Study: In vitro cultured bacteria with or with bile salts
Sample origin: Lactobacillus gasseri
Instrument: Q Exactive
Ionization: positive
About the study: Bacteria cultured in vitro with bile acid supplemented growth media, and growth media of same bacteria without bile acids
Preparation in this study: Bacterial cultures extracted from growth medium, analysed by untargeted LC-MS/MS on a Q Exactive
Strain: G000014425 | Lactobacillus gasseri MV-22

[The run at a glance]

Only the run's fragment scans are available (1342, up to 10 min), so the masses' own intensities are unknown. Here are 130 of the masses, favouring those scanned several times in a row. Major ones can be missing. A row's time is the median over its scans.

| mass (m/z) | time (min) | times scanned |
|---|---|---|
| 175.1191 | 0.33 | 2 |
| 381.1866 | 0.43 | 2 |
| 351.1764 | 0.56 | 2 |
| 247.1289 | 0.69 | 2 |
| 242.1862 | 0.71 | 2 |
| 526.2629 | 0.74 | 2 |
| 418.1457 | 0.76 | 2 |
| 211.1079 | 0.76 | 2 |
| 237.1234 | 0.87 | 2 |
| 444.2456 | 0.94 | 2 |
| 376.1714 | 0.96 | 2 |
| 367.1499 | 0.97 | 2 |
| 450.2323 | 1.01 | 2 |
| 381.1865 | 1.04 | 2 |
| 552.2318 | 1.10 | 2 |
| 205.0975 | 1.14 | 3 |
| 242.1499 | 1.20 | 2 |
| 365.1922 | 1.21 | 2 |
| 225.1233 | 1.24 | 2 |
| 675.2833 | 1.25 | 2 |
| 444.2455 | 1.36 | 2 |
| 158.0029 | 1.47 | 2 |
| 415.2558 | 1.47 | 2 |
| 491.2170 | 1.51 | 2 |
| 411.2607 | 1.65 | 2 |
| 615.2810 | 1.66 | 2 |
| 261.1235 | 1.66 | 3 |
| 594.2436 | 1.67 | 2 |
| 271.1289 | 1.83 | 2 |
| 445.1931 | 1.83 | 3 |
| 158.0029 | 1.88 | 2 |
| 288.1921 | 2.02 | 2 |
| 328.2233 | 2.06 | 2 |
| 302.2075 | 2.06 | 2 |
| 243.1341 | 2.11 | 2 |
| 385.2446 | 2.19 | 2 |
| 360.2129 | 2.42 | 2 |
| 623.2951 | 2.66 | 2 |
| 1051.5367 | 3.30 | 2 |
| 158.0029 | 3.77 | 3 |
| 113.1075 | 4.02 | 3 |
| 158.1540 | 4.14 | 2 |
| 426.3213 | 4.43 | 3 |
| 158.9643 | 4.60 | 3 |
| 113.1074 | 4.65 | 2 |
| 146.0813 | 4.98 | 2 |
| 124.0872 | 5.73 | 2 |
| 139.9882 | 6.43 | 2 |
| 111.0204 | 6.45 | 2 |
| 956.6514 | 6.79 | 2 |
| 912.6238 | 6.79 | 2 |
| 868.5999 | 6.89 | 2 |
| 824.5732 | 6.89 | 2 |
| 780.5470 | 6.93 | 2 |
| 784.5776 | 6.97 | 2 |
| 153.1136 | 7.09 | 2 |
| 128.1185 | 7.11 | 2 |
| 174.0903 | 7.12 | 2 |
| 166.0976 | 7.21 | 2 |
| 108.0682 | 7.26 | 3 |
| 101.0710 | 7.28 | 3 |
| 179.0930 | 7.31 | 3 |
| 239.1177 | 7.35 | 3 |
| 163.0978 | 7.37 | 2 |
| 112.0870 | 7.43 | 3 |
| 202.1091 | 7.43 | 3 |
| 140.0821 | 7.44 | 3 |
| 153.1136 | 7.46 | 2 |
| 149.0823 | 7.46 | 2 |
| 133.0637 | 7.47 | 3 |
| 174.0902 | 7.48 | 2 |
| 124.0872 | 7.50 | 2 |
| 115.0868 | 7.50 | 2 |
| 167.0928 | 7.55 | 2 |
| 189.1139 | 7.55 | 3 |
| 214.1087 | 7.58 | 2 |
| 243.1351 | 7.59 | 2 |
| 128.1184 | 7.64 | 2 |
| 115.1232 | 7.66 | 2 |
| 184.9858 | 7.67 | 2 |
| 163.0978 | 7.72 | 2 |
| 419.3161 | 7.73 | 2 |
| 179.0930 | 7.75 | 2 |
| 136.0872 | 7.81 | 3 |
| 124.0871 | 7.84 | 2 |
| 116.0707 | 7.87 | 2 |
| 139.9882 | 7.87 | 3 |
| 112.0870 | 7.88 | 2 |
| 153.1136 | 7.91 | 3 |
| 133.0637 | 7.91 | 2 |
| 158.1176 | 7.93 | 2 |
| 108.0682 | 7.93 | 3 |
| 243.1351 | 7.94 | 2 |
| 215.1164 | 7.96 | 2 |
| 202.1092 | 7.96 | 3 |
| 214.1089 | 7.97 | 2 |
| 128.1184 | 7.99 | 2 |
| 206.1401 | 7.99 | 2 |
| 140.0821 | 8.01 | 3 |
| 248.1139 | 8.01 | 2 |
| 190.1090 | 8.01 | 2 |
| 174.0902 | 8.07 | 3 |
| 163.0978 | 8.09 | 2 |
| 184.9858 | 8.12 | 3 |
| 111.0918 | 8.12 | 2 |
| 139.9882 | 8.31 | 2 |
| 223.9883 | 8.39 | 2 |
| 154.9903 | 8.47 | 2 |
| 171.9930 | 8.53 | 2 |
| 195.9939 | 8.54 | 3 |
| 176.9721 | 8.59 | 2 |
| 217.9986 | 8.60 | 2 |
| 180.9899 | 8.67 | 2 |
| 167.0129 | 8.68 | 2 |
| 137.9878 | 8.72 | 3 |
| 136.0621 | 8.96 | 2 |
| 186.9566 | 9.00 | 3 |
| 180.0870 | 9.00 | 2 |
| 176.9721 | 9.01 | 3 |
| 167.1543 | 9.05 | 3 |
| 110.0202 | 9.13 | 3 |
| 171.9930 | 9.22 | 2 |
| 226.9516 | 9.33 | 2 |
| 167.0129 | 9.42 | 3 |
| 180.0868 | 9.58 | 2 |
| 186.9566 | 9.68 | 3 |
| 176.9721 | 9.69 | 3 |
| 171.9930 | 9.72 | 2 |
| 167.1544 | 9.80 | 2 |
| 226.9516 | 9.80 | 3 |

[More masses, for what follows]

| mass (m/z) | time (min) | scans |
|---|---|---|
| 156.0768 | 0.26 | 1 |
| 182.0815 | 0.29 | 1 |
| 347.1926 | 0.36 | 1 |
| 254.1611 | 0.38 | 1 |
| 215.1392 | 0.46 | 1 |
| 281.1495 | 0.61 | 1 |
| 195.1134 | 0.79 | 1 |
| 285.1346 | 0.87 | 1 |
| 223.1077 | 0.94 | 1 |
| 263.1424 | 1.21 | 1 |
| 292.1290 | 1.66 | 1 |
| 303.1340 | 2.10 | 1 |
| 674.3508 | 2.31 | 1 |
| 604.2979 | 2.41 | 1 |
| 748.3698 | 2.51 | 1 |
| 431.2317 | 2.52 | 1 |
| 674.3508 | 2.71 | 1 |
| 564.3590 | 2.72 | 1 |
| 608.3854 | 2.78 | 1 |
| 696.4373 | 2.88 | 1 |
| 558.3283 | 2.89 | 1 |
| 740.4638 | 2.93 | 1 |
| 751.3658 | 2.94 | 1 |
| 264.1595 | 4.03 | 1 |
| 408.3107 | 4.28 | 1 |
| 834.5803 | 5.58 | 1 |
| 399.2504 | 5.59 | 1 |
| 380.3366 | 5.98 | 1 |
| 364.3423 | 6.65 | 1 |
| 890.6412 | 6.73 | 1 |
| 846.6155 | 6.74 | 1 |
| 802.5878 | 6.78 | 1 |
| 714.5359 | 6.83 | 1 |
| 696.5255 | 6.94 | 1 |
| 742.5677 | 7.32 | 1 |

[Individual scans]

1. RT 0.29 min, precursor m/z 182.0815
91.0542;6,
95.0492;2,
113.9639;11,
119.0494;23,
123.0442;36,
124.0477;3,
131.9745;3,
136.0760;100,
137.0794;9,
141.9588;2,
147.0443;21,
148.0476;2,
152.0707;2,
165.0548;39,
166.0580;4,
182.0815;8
[M+H]+ of Tyrosine (C9H11NO3); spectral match. NC(Cc1ccc(O)cc1)C(=O)O.
Assigned peaks:
- 182.0815 = C9H12NO3+ (precursor)
- 165.0548 = C9H9O3+ loss of NH3
- 147.0443 = C9H7O2+ loss of H2O + NH3
- 136.0760 = C8H10NO+ loss of CH2O2
- 123.0442 = C7H7O2+ loss of C2H5NO
- 119.0494 = C8H7O+ loss of CH5NO2
- 95.0492 = C6H7O+ loss of C3H5NO2
- 91.0542 = C7H7+ loss of C2H5NO3

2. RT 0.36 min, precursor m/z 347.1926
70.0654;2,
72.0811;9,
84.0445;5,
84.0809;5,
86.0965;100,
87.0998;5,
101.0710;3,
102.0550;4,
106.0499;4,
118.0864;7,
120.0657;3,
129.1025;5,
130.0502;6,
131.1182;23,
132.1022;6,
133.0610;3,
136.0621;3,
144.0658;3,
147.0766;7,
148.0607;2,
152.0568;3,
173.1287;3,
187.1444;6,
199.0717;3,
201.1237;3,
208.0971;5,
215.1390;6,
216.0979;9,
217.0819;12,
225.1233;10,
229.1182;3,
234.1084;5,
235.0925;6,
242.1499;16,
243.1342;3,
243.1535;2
Tentatively Ile-Gln-Ser, CCC(C)C(N)C(=O)NC(CCC(N)=O)C(=O)NC(CO)C(=O)O or a related isomer (C14H26N4O6, [M+H]+). Confidence 0.51.
Chance of each structure for C14H26N4O6 [M+H]+:
- Ile-Gln-Ser, CCC(C)C(N)C(=O)NC(CCC(N)=O)C(=O)NC(CO)C(=O)O, p=0.20
- Leu-Gln-Ser, CC(C)CC(N)C(=O)NC(CCC(N)=O)C(=O)NC(CO)C(=O)O, p=0.12
- something else, p=0.68
Assigned peaks:
- 242.1499 = C11H20N3O3+
- 235.0925 = C8H15N2O6+
- 234.1084 = C8H16N3O5+
- 225.1233 = C11H17N2O3+
- 217.0819 = C8H13N2O5+
- 216.0979 = C8H14N3O4+
- 215.1390 = C10H19N2O3+
- 208.0971 = C11H14NO3+
- 187.1444 = C9H19N2O2+
- 147.0766 = C5H11N2O3+
- 132.1022 = C6H14NO2+
- 131.1182 = C6H15N2O+
- 130.0502 = C5H8NO3+
- 129.1025 = C6H13N2O+
- 118.0864 = C5H12NO2+
- 106.0499 = C3H8NO3+
- 86.0965 = C5H12N+
- 84.0809 = C5H10N+
- 84.0445 = C4H6NO+
- 72.0811 = C4H10N+

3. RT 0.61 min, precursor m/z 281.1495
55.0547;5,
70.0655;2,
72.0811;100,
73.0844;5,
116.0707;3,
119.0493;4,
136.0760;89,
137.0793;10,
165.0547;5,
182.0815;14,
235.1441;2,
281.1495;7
C14H20N2O4, [M+H]+: Val-Tyr or an isomer (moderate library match). CC(C)C(N)C(=O)NC(Cc1ccc(O)cc1)C(=O)O Could also be Tyrosyl-Valine (CC(C)C(NC(=O)C(N)Cc1ccc(O)cc1)C(=O)O).
Assigned peaks:
- 281.1495 = C14H21N2O4+ (precursor)
- 235.1441 = C13H19N2O2+ loss of CH2O2
- 182.0815 = C9H12NO3+ loss of C5H9NO
- 165.0547 = C9H9O3+
- 136.0760 = C8H10NO+
- 119.0493 = C8H7O+
- 72.0811 = C4H10N+
- 55.0547 = C4H7+

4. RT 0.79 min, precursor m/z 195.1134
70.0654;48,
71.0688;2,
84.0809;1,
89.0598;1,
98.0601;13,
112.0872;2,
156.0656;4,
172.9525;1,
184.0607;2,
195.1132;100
Tentatively O=C1C2CCCN2C(=O)C2CCCN12 or a related isomer (C10H14N2O2, [M+H]+). Confidence 0.66.
Assigned peaks:
- 195.1132 = C10H15N2O2+ (precursor)
- 98.0601 = C5H8NO+ loss of C5H7NO
- 70.0654 = C4H8N+

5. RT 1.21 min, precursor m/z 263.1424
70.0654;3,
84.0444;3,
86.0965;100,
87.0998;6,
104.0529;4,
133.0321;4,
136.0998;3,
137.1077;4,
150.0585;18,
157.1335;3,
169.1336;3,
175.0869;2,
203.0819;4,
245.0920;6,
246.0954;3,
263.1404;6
Likely Leu-met, CSCCC(NC(=O)C(N)CC(C)C)C(=O)O or a close isomer (C11H22N2O3S, [M+H]+). Confidence 0.74.
Chance of each structure for C11H22N2O3S [M+H]+:
- Leu-met, CSCCC(NC(=O)C(N)CC(C)C)C(=O)O, p=0.39
- H-Ile-Met-OH, CCC(C)C(N)C(=O)NC(CCSC)C(=O)O, p=0.06
- something else, p=0.55
Assigned peaks:
- 263.1404 = C11H23N2O3S+ (precursor)
- 150.0585 = C5H12NO2S+
- 137.1077 = C8H13N2+
- 86.0965 = C5H12N+

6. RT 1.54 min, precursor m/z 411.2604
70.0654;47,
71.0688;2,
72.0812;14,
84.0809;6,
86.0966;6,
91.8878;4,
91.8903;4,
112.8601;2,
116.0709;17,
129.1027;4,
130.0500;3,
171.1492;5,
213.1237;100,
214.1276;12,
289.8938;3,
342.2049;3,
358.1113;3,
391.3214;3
Likely CC(C)C(N)C(=O)NC(C(=O)N1CCCC1C(=O)N1CCCC1C(=O)O)C(C)C or a close isomer (C20H34N4O5, [M+H]+). Confidence 0.74.
Assigned peaks:
- 213.1237 = C10H17N2O3+
- 171.1492 = C9H19N2O+
- 116.0709 = C5H10NO2+
- 86.0966 = C5H12N+
- 84.0809 = C5H10N+
- 72.0812 = C4H10N+
- 70.0654 = C4H8N+

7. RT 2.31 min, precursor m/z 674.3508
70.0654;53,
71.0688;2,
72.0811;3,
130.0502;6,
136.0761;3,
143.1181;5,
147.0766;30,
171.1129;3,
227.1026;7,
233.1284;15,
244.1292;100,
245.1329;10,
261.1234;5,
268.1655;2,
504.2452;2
Tentatively CC(N)C(=O)NC(C(=O)N1CCCC1C(=O)NC(Cc1ccc(O)cc1)C(=O)N1CCCC1C(=O)NC(CCC(N)=O)C(=O)O)C(C)C or a related isomer (C32H47N7O9, [M+H]+). Confidence 0.56.
Assigned peaks:
- 261.1234 = C14H17N2O3+
- 244.1292 = C10H18N3O4+
- 233.1284 = C13H17N2O2+
- 227.1026 = C10H15N2O4+
- 147.0766 = C5H11N2O3+
- 143.1181 = C7H15N2O+
- 130.0502 = C5H8NO3+
- 70.0654 = C4H8N+

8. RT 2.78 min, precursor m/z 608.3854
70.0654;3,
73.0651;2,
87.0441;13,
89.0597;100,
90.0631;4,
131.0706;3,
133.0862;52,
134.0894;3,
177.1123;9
C26H54O14, [M+NH4]+: HO-PEG13-OH or an isomer (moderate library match). O(CCOCCO)CCOCCOCCOCCOCCOCCOCCOCCOCCOCCOCCO.
Assigned peaks:
- 177.1123 = C8H17O4+
- 133.0862 = C6H13O3+
- 89.0597 = C4H9O2+
- 87.0441 = C4H7O2+
- 73.0651 = C4H9O+

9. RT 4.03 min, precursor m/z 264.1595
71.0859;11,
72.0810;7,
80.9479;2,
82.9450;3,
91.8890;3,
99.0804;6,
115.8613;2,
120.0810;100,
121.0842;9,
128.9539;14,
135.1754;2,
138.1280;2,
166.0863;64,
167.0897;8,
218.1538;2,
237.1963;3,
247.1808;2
[M+H]+ of Phe-C6:0 (C15H21NO3); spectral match. N(C(=O)CCCCC)C(Cc1ccccc1)C(=O)O.
Assigned peaks:
- 218.1538 = C14H20NO+ loss of CH2O2
- 166.0863 = C9H12NO2+ (*NC(Cc1ccccc1)C(=O)O)
- 120.0810 = C8H10N+ phenylalanine immonium
- 99.0804 = C6H11O+ (*C(=O)CCCCC)
- 71.0859 = C5H11+ (*CCCCC)

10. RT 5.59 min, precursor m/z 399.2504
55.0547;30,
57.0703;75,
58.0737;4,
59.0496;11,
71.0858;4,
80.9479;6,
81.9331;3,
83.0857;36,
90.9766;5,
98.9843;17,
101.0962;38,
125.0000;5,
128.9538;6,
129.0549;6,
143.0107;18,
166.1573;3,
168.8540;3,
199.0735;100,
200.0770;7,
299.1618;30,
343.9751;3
[M+H]+ of C18H39O7P: Tri(butoxyethyl)phosphate, CCCCOCCOP(=O)(OCCOCCCC)OCCOCCCC. Confidence 0.96.
Chance of each structure for C18H39O7P [M+H]+:
- Tri(butoxyethyl)phosphate, CCCCOCCOP(=O)(OCCOCCCC)OCCOCCCC, p=0.96
- something else, p=0.04
Assigned peaks:
- 299.1618 = C12H28O6P+ (*OP(=O)(OCCOCCCC)OCCOCCCC)
- 199.0735 = C6H16O5P+
- 143.0107 = C2H8O5P+
- 129.0549 = C6H9O3+
- 125.0000 = C2H6O4P+
- 101.0962 = C6H13O+ (*CCOCCCC)
- 98.9843 = H4O4P+
- 83.0857 = C6H11+
- 71.0858 = C5H11+
- 59.0496 = C3H7O+
- 57.0703 = C4H9+ (*CCCC)
- 55.0547 = C4H7+

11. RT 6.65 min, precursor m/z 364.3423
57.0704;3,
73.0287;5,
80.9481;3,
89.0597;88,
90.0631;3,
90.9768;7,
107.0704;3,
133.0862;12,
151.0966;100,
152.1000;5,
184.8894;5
Tentatively 2-[2-(2-tetradecoxyethoxy)ethoxy]ethanol, CCCCCCCCCCCCCCOCCOCCOCCO or a related isomer (C20H42O4, [M+NH4]+). Confidence 0.52.
Assigned peaks:
- 151.0966 = C6H15O4+
- 73.0287 = C3H5O2+

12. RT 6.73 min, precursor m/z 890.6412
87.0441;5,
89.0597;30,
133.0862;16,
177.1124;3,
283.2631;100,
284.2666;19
Likely CCCCCCCCCCCCCCCC(=O)OCCOCCOCCOCCOCCOCCOCCOCCOCCOCCOCCOCCOCCOCCO or a close isomer (C44H88O16, [M+NH4]+). Confidence 0.73.
Assigned peaks:
- 283.2631 = C18H35O2+
- 133.0862 = C6H13O3+
- 89.0597 = C4H9O2+
- 87.0441 = C4H7O2+

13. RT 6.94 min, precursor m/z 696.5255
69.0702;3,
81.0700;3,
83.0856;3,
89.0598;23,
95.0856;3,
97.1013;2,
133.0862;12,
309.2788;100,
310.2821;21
Tentatively CCCCCCCCC=CCCCCCCCC(=O)OCCOCCOCCOCCOCCOCCOCCOCCOCCO or a related isomer (C36H70O11, [M+NH4]+). Confidence 0.65.
Assigned peaks:
- 309.2788 = C20H37O2+
- 133.0862 = C6H13O3+
- 89.0598 = C4H9O2+

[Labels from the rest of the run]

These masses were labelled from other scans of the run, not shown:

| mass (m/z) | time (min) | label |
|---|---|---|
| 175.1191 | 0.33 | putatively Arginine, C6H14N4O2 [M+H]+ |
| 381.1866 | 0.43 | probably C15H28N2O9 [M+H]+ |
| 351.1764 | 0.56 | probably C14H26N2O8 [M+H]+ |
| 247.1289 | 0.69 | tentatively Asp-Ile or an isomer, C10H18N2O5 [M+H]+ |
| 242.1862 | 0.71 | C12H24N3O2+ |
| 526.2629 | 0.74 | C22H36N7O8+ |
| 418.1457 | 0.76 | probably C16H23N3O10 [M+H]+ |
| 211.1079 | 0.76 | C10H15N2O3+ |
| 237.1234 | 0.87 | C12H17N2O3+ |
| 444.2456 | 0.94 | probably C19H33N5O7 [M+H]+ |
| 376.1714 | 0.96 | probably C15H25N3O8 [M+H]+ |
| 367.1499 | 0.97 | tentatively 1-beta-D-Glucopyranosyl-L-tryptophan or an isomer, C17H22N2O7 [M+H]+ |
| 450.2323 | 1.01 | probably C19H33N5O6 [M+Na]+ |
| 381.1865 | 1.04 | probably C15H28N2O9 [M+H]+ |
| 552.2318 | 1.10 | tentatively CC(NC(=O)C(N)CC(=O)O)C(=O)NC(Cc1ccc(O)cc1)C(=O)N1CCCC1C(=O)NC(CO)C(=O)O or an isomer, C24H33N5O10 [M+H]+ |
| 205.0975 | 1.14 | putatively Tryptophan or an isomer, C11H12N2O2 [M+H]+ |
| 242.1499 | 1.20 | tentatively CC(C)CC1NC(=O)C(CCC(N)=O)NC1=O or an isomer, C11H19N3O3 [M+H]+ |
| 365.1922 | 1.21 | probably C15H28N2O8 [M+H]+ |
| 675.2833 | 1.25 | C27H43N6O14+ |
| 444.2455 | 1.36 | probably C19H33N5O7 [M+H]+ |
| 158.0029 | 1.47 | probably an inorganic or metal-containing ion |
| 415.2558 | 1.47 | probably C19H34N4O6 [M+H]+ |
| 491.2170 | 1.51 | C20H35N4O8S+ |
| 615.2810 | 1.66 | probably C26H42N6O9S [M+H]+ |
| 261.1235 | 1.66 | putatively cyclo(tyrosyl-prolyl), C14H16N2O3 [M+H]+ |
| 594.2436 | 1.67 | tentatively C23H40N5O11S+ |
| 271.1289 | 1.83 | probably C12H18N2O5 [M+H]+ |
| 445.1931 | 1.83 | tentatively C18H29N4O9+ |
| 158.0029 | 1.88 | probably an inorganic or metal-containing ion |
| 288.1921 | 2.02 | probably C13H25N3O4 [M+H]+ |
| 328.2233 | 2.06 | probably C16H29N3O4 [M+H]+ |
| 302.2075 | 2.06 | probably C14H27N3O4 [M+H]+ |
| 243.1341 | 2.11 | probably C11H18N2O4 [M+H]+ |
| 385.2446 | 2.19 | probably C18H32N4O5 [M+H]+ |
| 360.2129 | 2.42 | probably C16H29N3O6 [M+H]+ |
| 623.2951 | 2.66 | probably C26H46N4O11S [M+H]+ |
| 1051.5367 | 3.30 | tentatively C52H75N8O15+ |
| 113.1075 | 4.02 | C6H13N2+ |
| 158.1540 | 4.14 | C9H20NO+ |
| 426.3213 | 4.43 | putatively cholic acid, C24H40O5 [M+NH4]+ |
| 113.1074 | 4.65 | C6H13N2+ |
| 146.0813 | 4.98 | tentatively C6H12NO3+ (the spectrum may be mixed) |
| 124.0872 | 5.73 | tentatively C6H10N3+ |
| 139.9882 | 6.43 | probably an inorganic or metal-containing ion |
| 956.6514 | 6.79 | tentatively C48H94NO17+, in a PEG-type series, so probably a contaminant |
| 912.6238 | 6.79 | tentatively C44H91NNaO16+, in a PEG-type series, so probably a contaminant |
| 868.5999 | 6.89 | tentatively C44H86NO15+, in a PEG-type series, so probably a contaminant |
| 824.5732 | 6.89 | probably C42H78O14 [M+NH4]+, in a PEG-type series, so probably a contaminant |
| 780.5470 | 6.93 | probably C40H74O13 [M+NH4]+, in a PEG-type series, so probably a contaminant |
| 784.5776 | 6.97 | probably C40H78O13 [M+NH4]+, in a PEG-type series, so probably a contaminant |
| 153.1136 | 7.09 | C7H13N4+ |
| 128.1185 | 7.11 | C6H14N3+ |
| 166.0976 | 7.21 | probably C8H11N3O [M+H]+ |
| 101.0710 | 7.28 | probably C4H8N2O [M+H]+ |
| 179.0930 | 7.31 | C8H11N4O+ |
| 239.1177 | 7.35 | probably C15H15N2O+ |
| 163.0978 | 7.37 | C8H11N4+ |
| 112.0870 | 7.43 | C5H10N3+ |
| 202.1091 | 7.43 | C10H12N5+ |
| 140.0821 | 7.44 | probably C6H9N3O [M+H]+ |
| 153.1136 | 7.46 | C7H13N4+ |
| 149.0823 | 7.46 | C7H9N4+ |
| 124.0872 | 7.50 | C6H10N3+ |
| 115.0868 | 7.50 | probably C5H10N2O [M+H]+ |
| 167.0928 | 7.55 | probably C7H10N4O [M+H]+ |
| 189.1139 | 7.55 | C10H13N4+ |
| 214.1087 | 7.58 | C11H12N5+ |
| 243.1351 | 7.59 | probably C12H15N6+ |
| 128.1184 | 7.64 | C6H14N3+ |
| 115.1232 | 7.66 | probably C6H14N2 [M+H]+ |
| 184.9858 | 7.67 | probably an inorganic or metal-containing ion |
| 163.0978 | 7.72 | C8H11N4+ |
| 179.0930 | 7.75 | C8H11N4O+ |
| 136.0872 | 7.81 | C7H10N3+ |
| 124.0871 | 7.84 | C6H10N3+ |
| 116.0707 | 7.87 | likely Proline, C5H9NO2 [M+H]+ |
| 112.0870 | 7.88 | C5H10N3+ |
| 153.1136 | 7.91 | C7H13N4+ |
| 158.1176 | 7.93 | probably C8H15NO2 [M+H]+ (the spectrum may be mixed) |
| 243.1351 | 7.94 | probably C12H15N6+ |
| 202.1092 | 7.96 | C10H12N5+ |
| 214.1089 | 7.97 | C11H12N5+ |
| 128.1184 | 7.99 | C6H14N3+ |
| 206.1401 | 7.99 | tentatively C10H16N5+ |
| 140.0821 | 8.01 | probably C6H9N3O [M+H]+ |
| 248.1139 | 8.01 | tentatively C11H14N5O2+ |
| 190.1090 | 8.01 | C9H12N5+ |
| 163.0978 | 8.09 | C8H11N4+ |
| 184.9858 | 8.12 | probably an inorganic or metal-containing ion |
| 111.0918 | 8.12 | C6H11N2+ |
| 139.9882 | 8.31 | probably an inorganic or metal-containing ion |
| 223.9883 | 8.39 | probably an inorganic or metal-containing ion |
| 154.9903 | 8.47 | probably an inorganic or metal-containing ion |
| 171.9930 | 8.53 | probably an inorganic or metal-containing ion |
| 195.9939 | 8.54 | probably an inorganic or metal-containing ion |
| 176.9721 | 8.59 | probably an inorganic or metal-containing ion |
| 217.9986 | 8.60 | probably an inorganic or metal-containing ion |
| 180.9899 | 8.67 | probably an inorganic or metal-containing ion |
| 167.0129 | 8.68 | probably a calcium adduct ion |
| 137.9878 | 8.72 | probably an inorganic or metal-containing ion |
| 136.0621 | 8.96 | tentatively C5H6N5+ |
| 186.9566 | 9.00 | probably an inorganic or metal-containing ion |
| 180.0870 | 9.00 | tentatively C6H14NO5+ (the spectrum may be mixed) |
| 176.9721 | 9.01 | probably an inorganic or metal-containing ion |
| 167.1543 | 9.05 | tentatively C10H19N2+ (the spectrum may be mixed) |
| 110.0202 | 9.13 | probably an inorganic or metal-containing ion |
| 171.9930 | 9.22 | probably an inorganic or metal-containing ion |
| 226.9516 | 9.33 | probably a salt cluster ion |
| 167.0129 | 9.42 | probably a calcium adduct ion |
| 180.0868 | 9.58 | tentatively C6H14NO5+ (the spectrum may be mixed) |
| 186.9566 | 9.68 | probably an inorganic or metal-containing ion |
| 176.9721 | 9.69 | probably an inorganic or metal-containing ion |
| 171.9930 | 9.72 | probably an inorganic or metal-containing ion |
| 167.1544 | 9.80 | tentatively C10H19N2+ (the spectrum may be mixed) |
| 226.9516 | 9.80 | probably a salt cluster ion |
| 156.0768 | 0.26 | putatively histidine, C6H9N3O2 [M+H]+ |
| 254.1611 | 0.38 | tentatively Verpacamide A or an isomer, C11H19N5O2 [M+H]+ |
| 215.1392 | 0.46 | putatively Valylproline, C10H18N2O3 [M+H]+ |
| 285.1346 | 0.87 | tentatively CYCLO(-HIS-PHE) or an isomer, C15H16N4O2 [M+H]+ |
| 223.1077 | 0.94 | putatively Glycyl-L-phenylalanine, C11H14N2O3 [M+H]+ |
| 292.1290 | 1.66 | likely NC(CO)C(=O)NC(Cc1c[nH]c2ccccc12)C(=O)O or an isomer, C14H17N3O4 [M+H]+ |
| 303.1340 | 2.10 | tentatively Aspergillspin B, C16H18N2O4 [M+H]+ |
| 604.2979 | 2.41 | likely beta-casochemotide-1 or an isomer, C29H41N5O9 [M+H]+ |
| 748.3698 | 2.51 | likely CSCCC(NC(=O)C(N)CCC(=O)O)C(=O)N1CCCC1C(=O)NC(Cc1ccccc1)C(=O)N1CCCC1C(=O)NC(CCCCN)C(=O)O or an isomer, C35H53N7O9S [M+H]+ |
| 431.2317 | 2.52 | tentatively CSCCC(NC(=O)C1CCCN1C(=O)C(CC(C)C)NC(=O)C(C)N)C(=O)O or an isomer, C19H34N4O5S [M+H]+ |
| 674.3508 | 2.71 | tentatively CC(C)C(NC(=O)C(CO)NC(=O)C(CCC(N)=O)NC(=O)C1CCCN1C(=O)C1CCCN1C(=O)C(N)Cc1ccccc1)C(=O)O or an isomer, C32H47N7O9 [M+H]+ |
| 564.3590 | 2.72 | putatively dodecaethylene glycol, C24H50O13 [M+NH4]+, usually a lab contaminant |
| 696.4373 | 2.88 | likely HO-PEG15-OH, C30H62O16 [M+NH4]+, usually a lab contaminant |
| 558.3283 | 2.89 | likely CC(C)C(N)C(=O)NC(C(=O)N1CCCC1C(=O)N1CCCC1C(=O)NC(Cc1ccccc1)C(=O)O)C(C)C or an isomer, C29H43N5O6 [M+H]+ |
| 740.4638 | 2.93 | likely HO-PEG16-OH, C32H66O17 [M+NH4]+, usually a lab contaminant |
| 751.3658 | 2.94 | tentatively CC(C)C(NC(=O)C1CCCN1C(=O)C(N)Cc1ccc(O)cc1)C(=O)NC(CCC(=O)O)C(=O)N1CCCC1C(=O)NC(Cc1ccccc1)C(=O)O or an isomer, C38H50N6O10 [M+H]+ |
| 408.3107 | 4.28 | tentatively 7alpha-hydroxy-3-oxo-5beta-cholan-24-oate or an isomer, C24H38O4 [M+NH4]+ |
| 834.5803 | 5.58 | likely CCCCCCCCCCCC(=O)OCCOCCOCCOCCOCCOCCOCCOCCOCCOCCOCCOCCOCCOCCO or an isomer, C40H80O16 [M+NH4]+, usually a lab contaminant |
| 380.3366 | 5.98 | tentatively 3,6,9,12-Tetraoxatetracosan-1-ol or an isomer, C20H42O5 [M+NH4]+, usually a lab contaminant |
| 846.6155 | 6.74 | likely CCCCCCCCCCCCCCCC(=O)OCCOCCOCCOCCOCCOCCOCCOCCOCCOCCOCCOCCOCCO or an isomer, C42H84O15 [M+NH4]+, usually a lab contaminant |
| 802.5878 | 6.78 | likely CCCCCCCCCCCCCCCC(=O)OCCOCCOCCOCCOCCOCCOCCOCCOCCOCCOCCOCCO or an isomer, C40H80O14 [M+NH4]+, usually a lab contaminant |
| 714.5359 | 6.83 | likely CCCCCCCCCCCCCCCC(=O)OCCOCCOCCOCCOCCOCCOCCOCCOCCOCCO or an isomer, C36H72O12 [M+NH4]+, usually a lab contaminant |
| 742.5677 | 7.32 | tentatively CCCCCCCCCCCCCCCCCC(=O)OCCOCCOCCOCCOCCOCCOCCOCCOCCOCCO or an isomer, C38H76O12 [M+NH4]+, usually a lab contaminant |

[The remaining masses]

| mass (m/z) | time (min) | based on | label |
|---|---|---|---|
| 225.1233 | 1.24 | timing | probably [M+H-NH3]+ of the molecule that gives 242.1499 (tentatively CC(C)CC1NC(=O)C(CCC(N)=O)NC1=O or an isomer) |
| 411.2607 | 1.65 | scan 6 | likely CC(C)C(N)C(=O)NC(C(=O)N1CCCC1C(=O)N1CCCC1C(=O)O)C(C)C or an isomer, C20H34N4O5 [M+H]+ |
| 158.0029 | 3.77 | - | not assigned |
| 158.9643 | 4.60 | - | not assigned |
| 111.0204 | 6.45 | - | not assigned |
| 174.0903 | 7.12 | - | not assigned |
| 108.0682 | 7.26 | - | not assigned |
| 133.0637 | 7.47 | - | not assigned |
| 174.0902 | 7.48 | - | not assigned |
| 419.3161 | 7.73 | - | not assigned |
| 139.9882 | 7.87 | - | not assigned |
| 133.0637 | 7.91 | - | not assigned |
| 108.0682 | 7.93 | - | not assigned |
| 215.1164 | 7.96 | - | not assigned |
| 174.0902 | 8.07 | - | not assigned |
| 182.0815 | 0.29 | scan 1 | putatively Tyrosine, C9H11NO3 [M+H]+ |
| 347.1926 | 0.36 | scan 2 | tentatively Ile-Gln-Ser or an isomer, C14H26N4O6 [M+H]+ |
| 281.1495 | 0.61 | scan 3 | tentatively Val-Tyr or an isomer, C14H20N2O4 [M+H]+ |
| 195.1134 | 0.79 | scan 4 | tentatively O=C1C2CCCN2C(=O)C2CCCN12 or an isomer, C10H14N2O2 [M+H]+ |
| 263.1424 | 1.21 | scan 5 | likely Leu-met or an isomer, C11H22N2O3S [M+H]+ |
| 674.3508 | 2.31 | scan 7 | tentatively CC(N)C(=O)NC(C(=O)N1CCCC1C(=O)NC(Cc1ccc(O)cc1)C(=O)N1CCCC1C(=O)NC(CCC(N)=O)C(=O)O)C(C)C or an isomer, C32H47N7O9 [M+H]+ |
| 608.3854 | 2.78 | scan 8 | tentatively HO-PEG13-OH or an isomer, C26H54O14 [M+NH4]+, usually a lab contaminant |
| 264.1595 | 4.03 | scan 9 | putatively Phe-C6:0, C15H21NO3 [M+H]+ |
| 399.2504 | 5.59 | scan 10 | Tri(butoxyethyl)phosphate, C18H39O7P [M+H]+, usually a lab contaminant |
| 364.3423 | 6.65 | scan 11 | tentatively 2-[2-(2-tetradecoxyethoxy)ethoxy]ethanol or an isomer, C20H42O4 [M+NH4]+, usually a lab contaminant |
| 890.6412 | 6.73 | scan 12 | likely CCCCCCCCCCCCCCCC(=O)OCCOCCOCCOCCOCCOCCOCCOCCOCCOCCOCCOCCOCCOCCO or an isomer, C44H88O16 [M+NH4]+, usually a lab contaminant |
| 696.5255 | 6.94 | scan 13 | tentatively CCCCCCCCC=CCCCCCCCC(=O)OCCOCCOCCOCCOCCOCCOCCOCCOCCO or an isomer, C36H70O11 [M+NH4]+, usually a lab contaminant |

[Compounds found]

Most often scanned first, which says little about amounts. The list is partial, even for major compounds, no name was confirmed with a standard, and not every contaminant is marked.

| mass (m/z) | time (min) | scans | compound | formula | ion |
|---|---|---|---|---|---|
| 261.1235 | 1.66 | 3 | putatively cyclo(tyrosyl-prolyl) | C14H16N2O3 | [M+H]+ |
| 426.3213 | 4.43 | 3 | putatively cholic acid | C24H40O5 | [M+NH4]+ |
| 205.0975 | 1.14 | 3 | putatively Tryptophan or an isomer | C11H12N2O2 | [M+H]+ |
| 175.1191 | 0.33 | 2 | putatively Arginine | C6H14N4O2 | [M+H]+ |
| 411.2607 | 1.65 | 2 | likely CC(C)C(N)C(=O)NC(C(=O)N1CCCC1C(=O)N1CCCC1C(=O)O)C(C)C or an isomer | C20H34N4O5 | [M+H]+ |
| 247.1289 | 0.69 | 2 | tentatively Asp-Ile or an isomer | C10H18N2O5 | [M+H]+ |
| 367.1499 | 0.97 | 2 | tentatively 1-beta-D-Glucopyranosyl-L-tryptophan or an isomer | C17H22N2O7 | [M+H]+ |
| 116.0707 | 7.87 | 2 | likely Proline | C5H9NO2 | [M+H]+ |
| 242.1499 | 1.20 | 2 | tentatively CC(C)CC1NC(=O)C(CCC(N)=O)NC1=O or an isomer | C11H19N3O3 | [M+H]+ |
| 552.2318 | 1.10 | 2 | tentatively CC(NC(=O)C(N)CC(=O)O)C(=O)NC(Cc1ccc(O)cc1)C(=O)N1CCCC1C(=O)NC(CO)C(=O)O or an isomer | C24H33N5O10 | [M+H]+ |
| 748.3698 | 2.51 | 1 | likely CSCCC(NC(=O)C(N)CCC(=O)O)C(=O)N1CCCC1C(=O)NC(Cc1ccccc1)C(=O)N1CCCC1C(=O)NC(CCCCN)C(=O)O or an isomer | C35H53N7O9S | [M+H]+ |
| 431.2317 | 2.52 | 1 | tentatively CSCCC(NC(=O)C1CCCN1C(=O)C(CC(C)C)NC(=O)C(C)N)C(=O)O or an isomer | C19H34N4O5S | [M+H]+ |
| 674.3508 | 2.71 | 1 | tentatively CC(C)C(NC(=O)C(CO)NC(=O)C(CCC(N)=O)NC(=O)C1CCCN1C(=O)C1CCCN1C(=O)C(N)Cc1ccccc1)C(=O)O or an isomer | C32H47N7O9 | [M+H]+ |
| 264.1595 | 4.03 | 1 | putatively Phe-C6:0 | C15H21NO3 | [M+H]+ |
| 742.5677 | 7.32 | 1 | tentatively CCCCCCCCCCCCCCCCCC(=O)OCCOCCOCCOCCOCCOCCOCCOCCOCCOCCO or an isomer, usually a lab contaminant | C38H76O12 | [M+NH4]+ |
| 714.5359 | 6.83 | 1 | likely CCCCCCCCCCCCCCCC(=O)OCCOCCOCCOCCOCCOCCOCCOCCOCCOCCO or an isomer, usually a lab contaminant | C36H72O12 | [M+NH4]+ |
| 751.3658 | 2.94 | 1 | tentatively CC(C)C(NC(=O)C1CCCN1C(=O)C(N)Cc1ccc(O)cc1)C(=O)NC(CCC(=O)O)C(=O)N1CCCC1C(=O)NC(Cc1ccccc1)C(=O)O or an isomer | C38H50N6O10 | [M+H]+ |
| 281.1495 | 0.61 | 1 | tentatively Val-Tyr or an isomer | C14H20N2O4 | [M+H]+ |
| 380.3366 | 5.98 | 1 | tentatively 3,6,9,12-Tetraoxatetracosan-1-ol or an isomer, usually a lab contaminant | C20H42O5 | [M+NH4]+ |
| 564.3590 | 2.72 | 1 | putatively dodecaethylene glycol, usually a lab contaminant | C24H50O13 | [M+NH4]+ |
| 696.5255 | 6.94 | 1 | tentatively CCCCCCCCC=CCCCCCCCC(=O)OCCOCCOCCOCCOCCOCCOCCOCCOCCO or an isomer, usually a lab contaminant | C36H70O11 | [M+NH4]+ |
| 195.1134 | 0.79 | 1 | tentatively O=C1C2CCCN2C(=O)C2CCCN12 or an isomer | C10H14N2O2 | [M+H]+ |
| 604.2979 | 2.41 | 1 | likely beta-casochemotide-1 or an isomer | C29H41N5O9 | [M+H]+ |
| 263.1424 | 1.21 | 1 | likely Leu-met or an isomer | C11H22N2O3S | [M+H]+ |
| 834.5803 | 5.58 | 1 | likely CCCCCCCCCCCC(=O)OCCOCCOCCOCCOCCOCCOCCOCCOCCOCCOCCOCCOCCOCCO or an isomer, usually a lab contaminant | C40H80O16 | [M+NH4]+ |
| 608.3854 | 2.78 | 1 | tentatively HO-PEG13-OH or an isomer, usually a lab contaminant | C26H54O14 | [M+NH4]+ |
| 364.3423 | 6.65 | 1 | tentatively 2-[2-(2-tetradecoxyethoxy)ethoxy]ethanol or an isomer, usually a lab contaminant | C20H42O4 | [M+NH4]+ |
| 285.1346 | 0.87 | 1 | tentatively CYCLO(-HIS-PHE) or an isomer | C15H16N4O2 | [M+H]+ |
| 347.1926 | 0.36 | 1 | tentatively Ile-Gln-Ser or an isomer | C14H26N4O6 | [M+H]+ |
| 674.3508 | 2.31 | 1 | tentatively CC(N)C(=O)NC(C(=O)N1CCCC1C(=O)NC(Cc1ccc(O)cc1)C(=O)N1CCCC1C(=O)NC(CCC(N)=O)C(=O)O)C(C)C or an isomer | C32H47N7O9 | [M+H]+ |
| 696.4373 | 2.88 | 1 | likely HO-PEG15-OH, usually a lab contaminant | C30H62O16 | [M+NH4]+ |
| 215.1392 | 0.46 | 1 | putatively Valylproline | C10H18N2O3 | [M+H]+ |
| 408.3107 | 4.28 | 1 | tentatively 7alpha-hydroxy-3-oxo-5beta-cholan-24-oate or an isomer | C24H38O4 | [M+NH4]+ |
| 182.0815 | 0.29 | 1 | putatively Tyrosine | C9H11NO3 | [M+H]+ |
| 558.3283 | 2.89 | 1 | likely CC(C)C(N)C(=O)NC(C(=O)N1CCCC1C(=O)N1CCCC1C(=O)NC(Cc1ccccc1)C(=O)O)C(C)C or an isomer | C29H43N5O6 | [M+H]+ |
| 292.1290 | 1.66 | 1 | likely NC(CO)C(=O)NC(Cc1c[nH]c2ccccc12)C(=O)O or an isomer | C14H17N3O4 | [M+H]+ |
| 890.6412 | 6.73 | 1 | likely CCCCCCCCCCCCCCCC(=O)OCCOCCOCCOCCOCCOCCOCCOCCOCCOCCOCCOCCOCCOCCO or an isomer, usually a lab contaminant | C44H88O16 | [M+NH4]+ |
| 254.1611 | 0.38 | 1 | tentatively Verpacamide A or an isomer | C11H19N5O2 | [M+H]+ |
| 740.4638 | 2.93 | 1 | likely HO-PEG16-OH, usually a lab contaminant | C32H66O17 | [M+NH4]+ |
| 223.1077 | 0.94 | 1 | putatively Glycyl-L-phenylalanine | C11H14N2O3 | [M+H]+ |
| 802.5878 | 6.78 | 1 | likely CCCCCCCCCCCCCCCC(=O)OCCOCCOCCOCCOCCOCCOCCOCCOCCOCCOCCOCCO or an isomer, usually a lab contaminant | C40H80O14 | [M+NH4]+ |
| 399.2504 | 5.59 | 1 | Tri(butoxyethyl)phosphate, usually a lab contaminant | C18H39O7P | [M+H]+ |
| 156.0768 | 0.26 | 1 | putatively histidine | C6H9N3O2 | [M+H]+ |
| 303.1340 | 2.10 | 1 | tentatively Aspergillspin B | C16H18N2O4 | [M+H]+ |
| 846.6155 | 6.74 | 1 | likely CCCCCCCCCCCCCCCC(=O)OCCOCCOCCOCCOCCOCCOCCOCCOCCOCCOCCOCCOCCO or an isomer, usually a lab contaminant | C42H84O15 | [M+NH4]+ |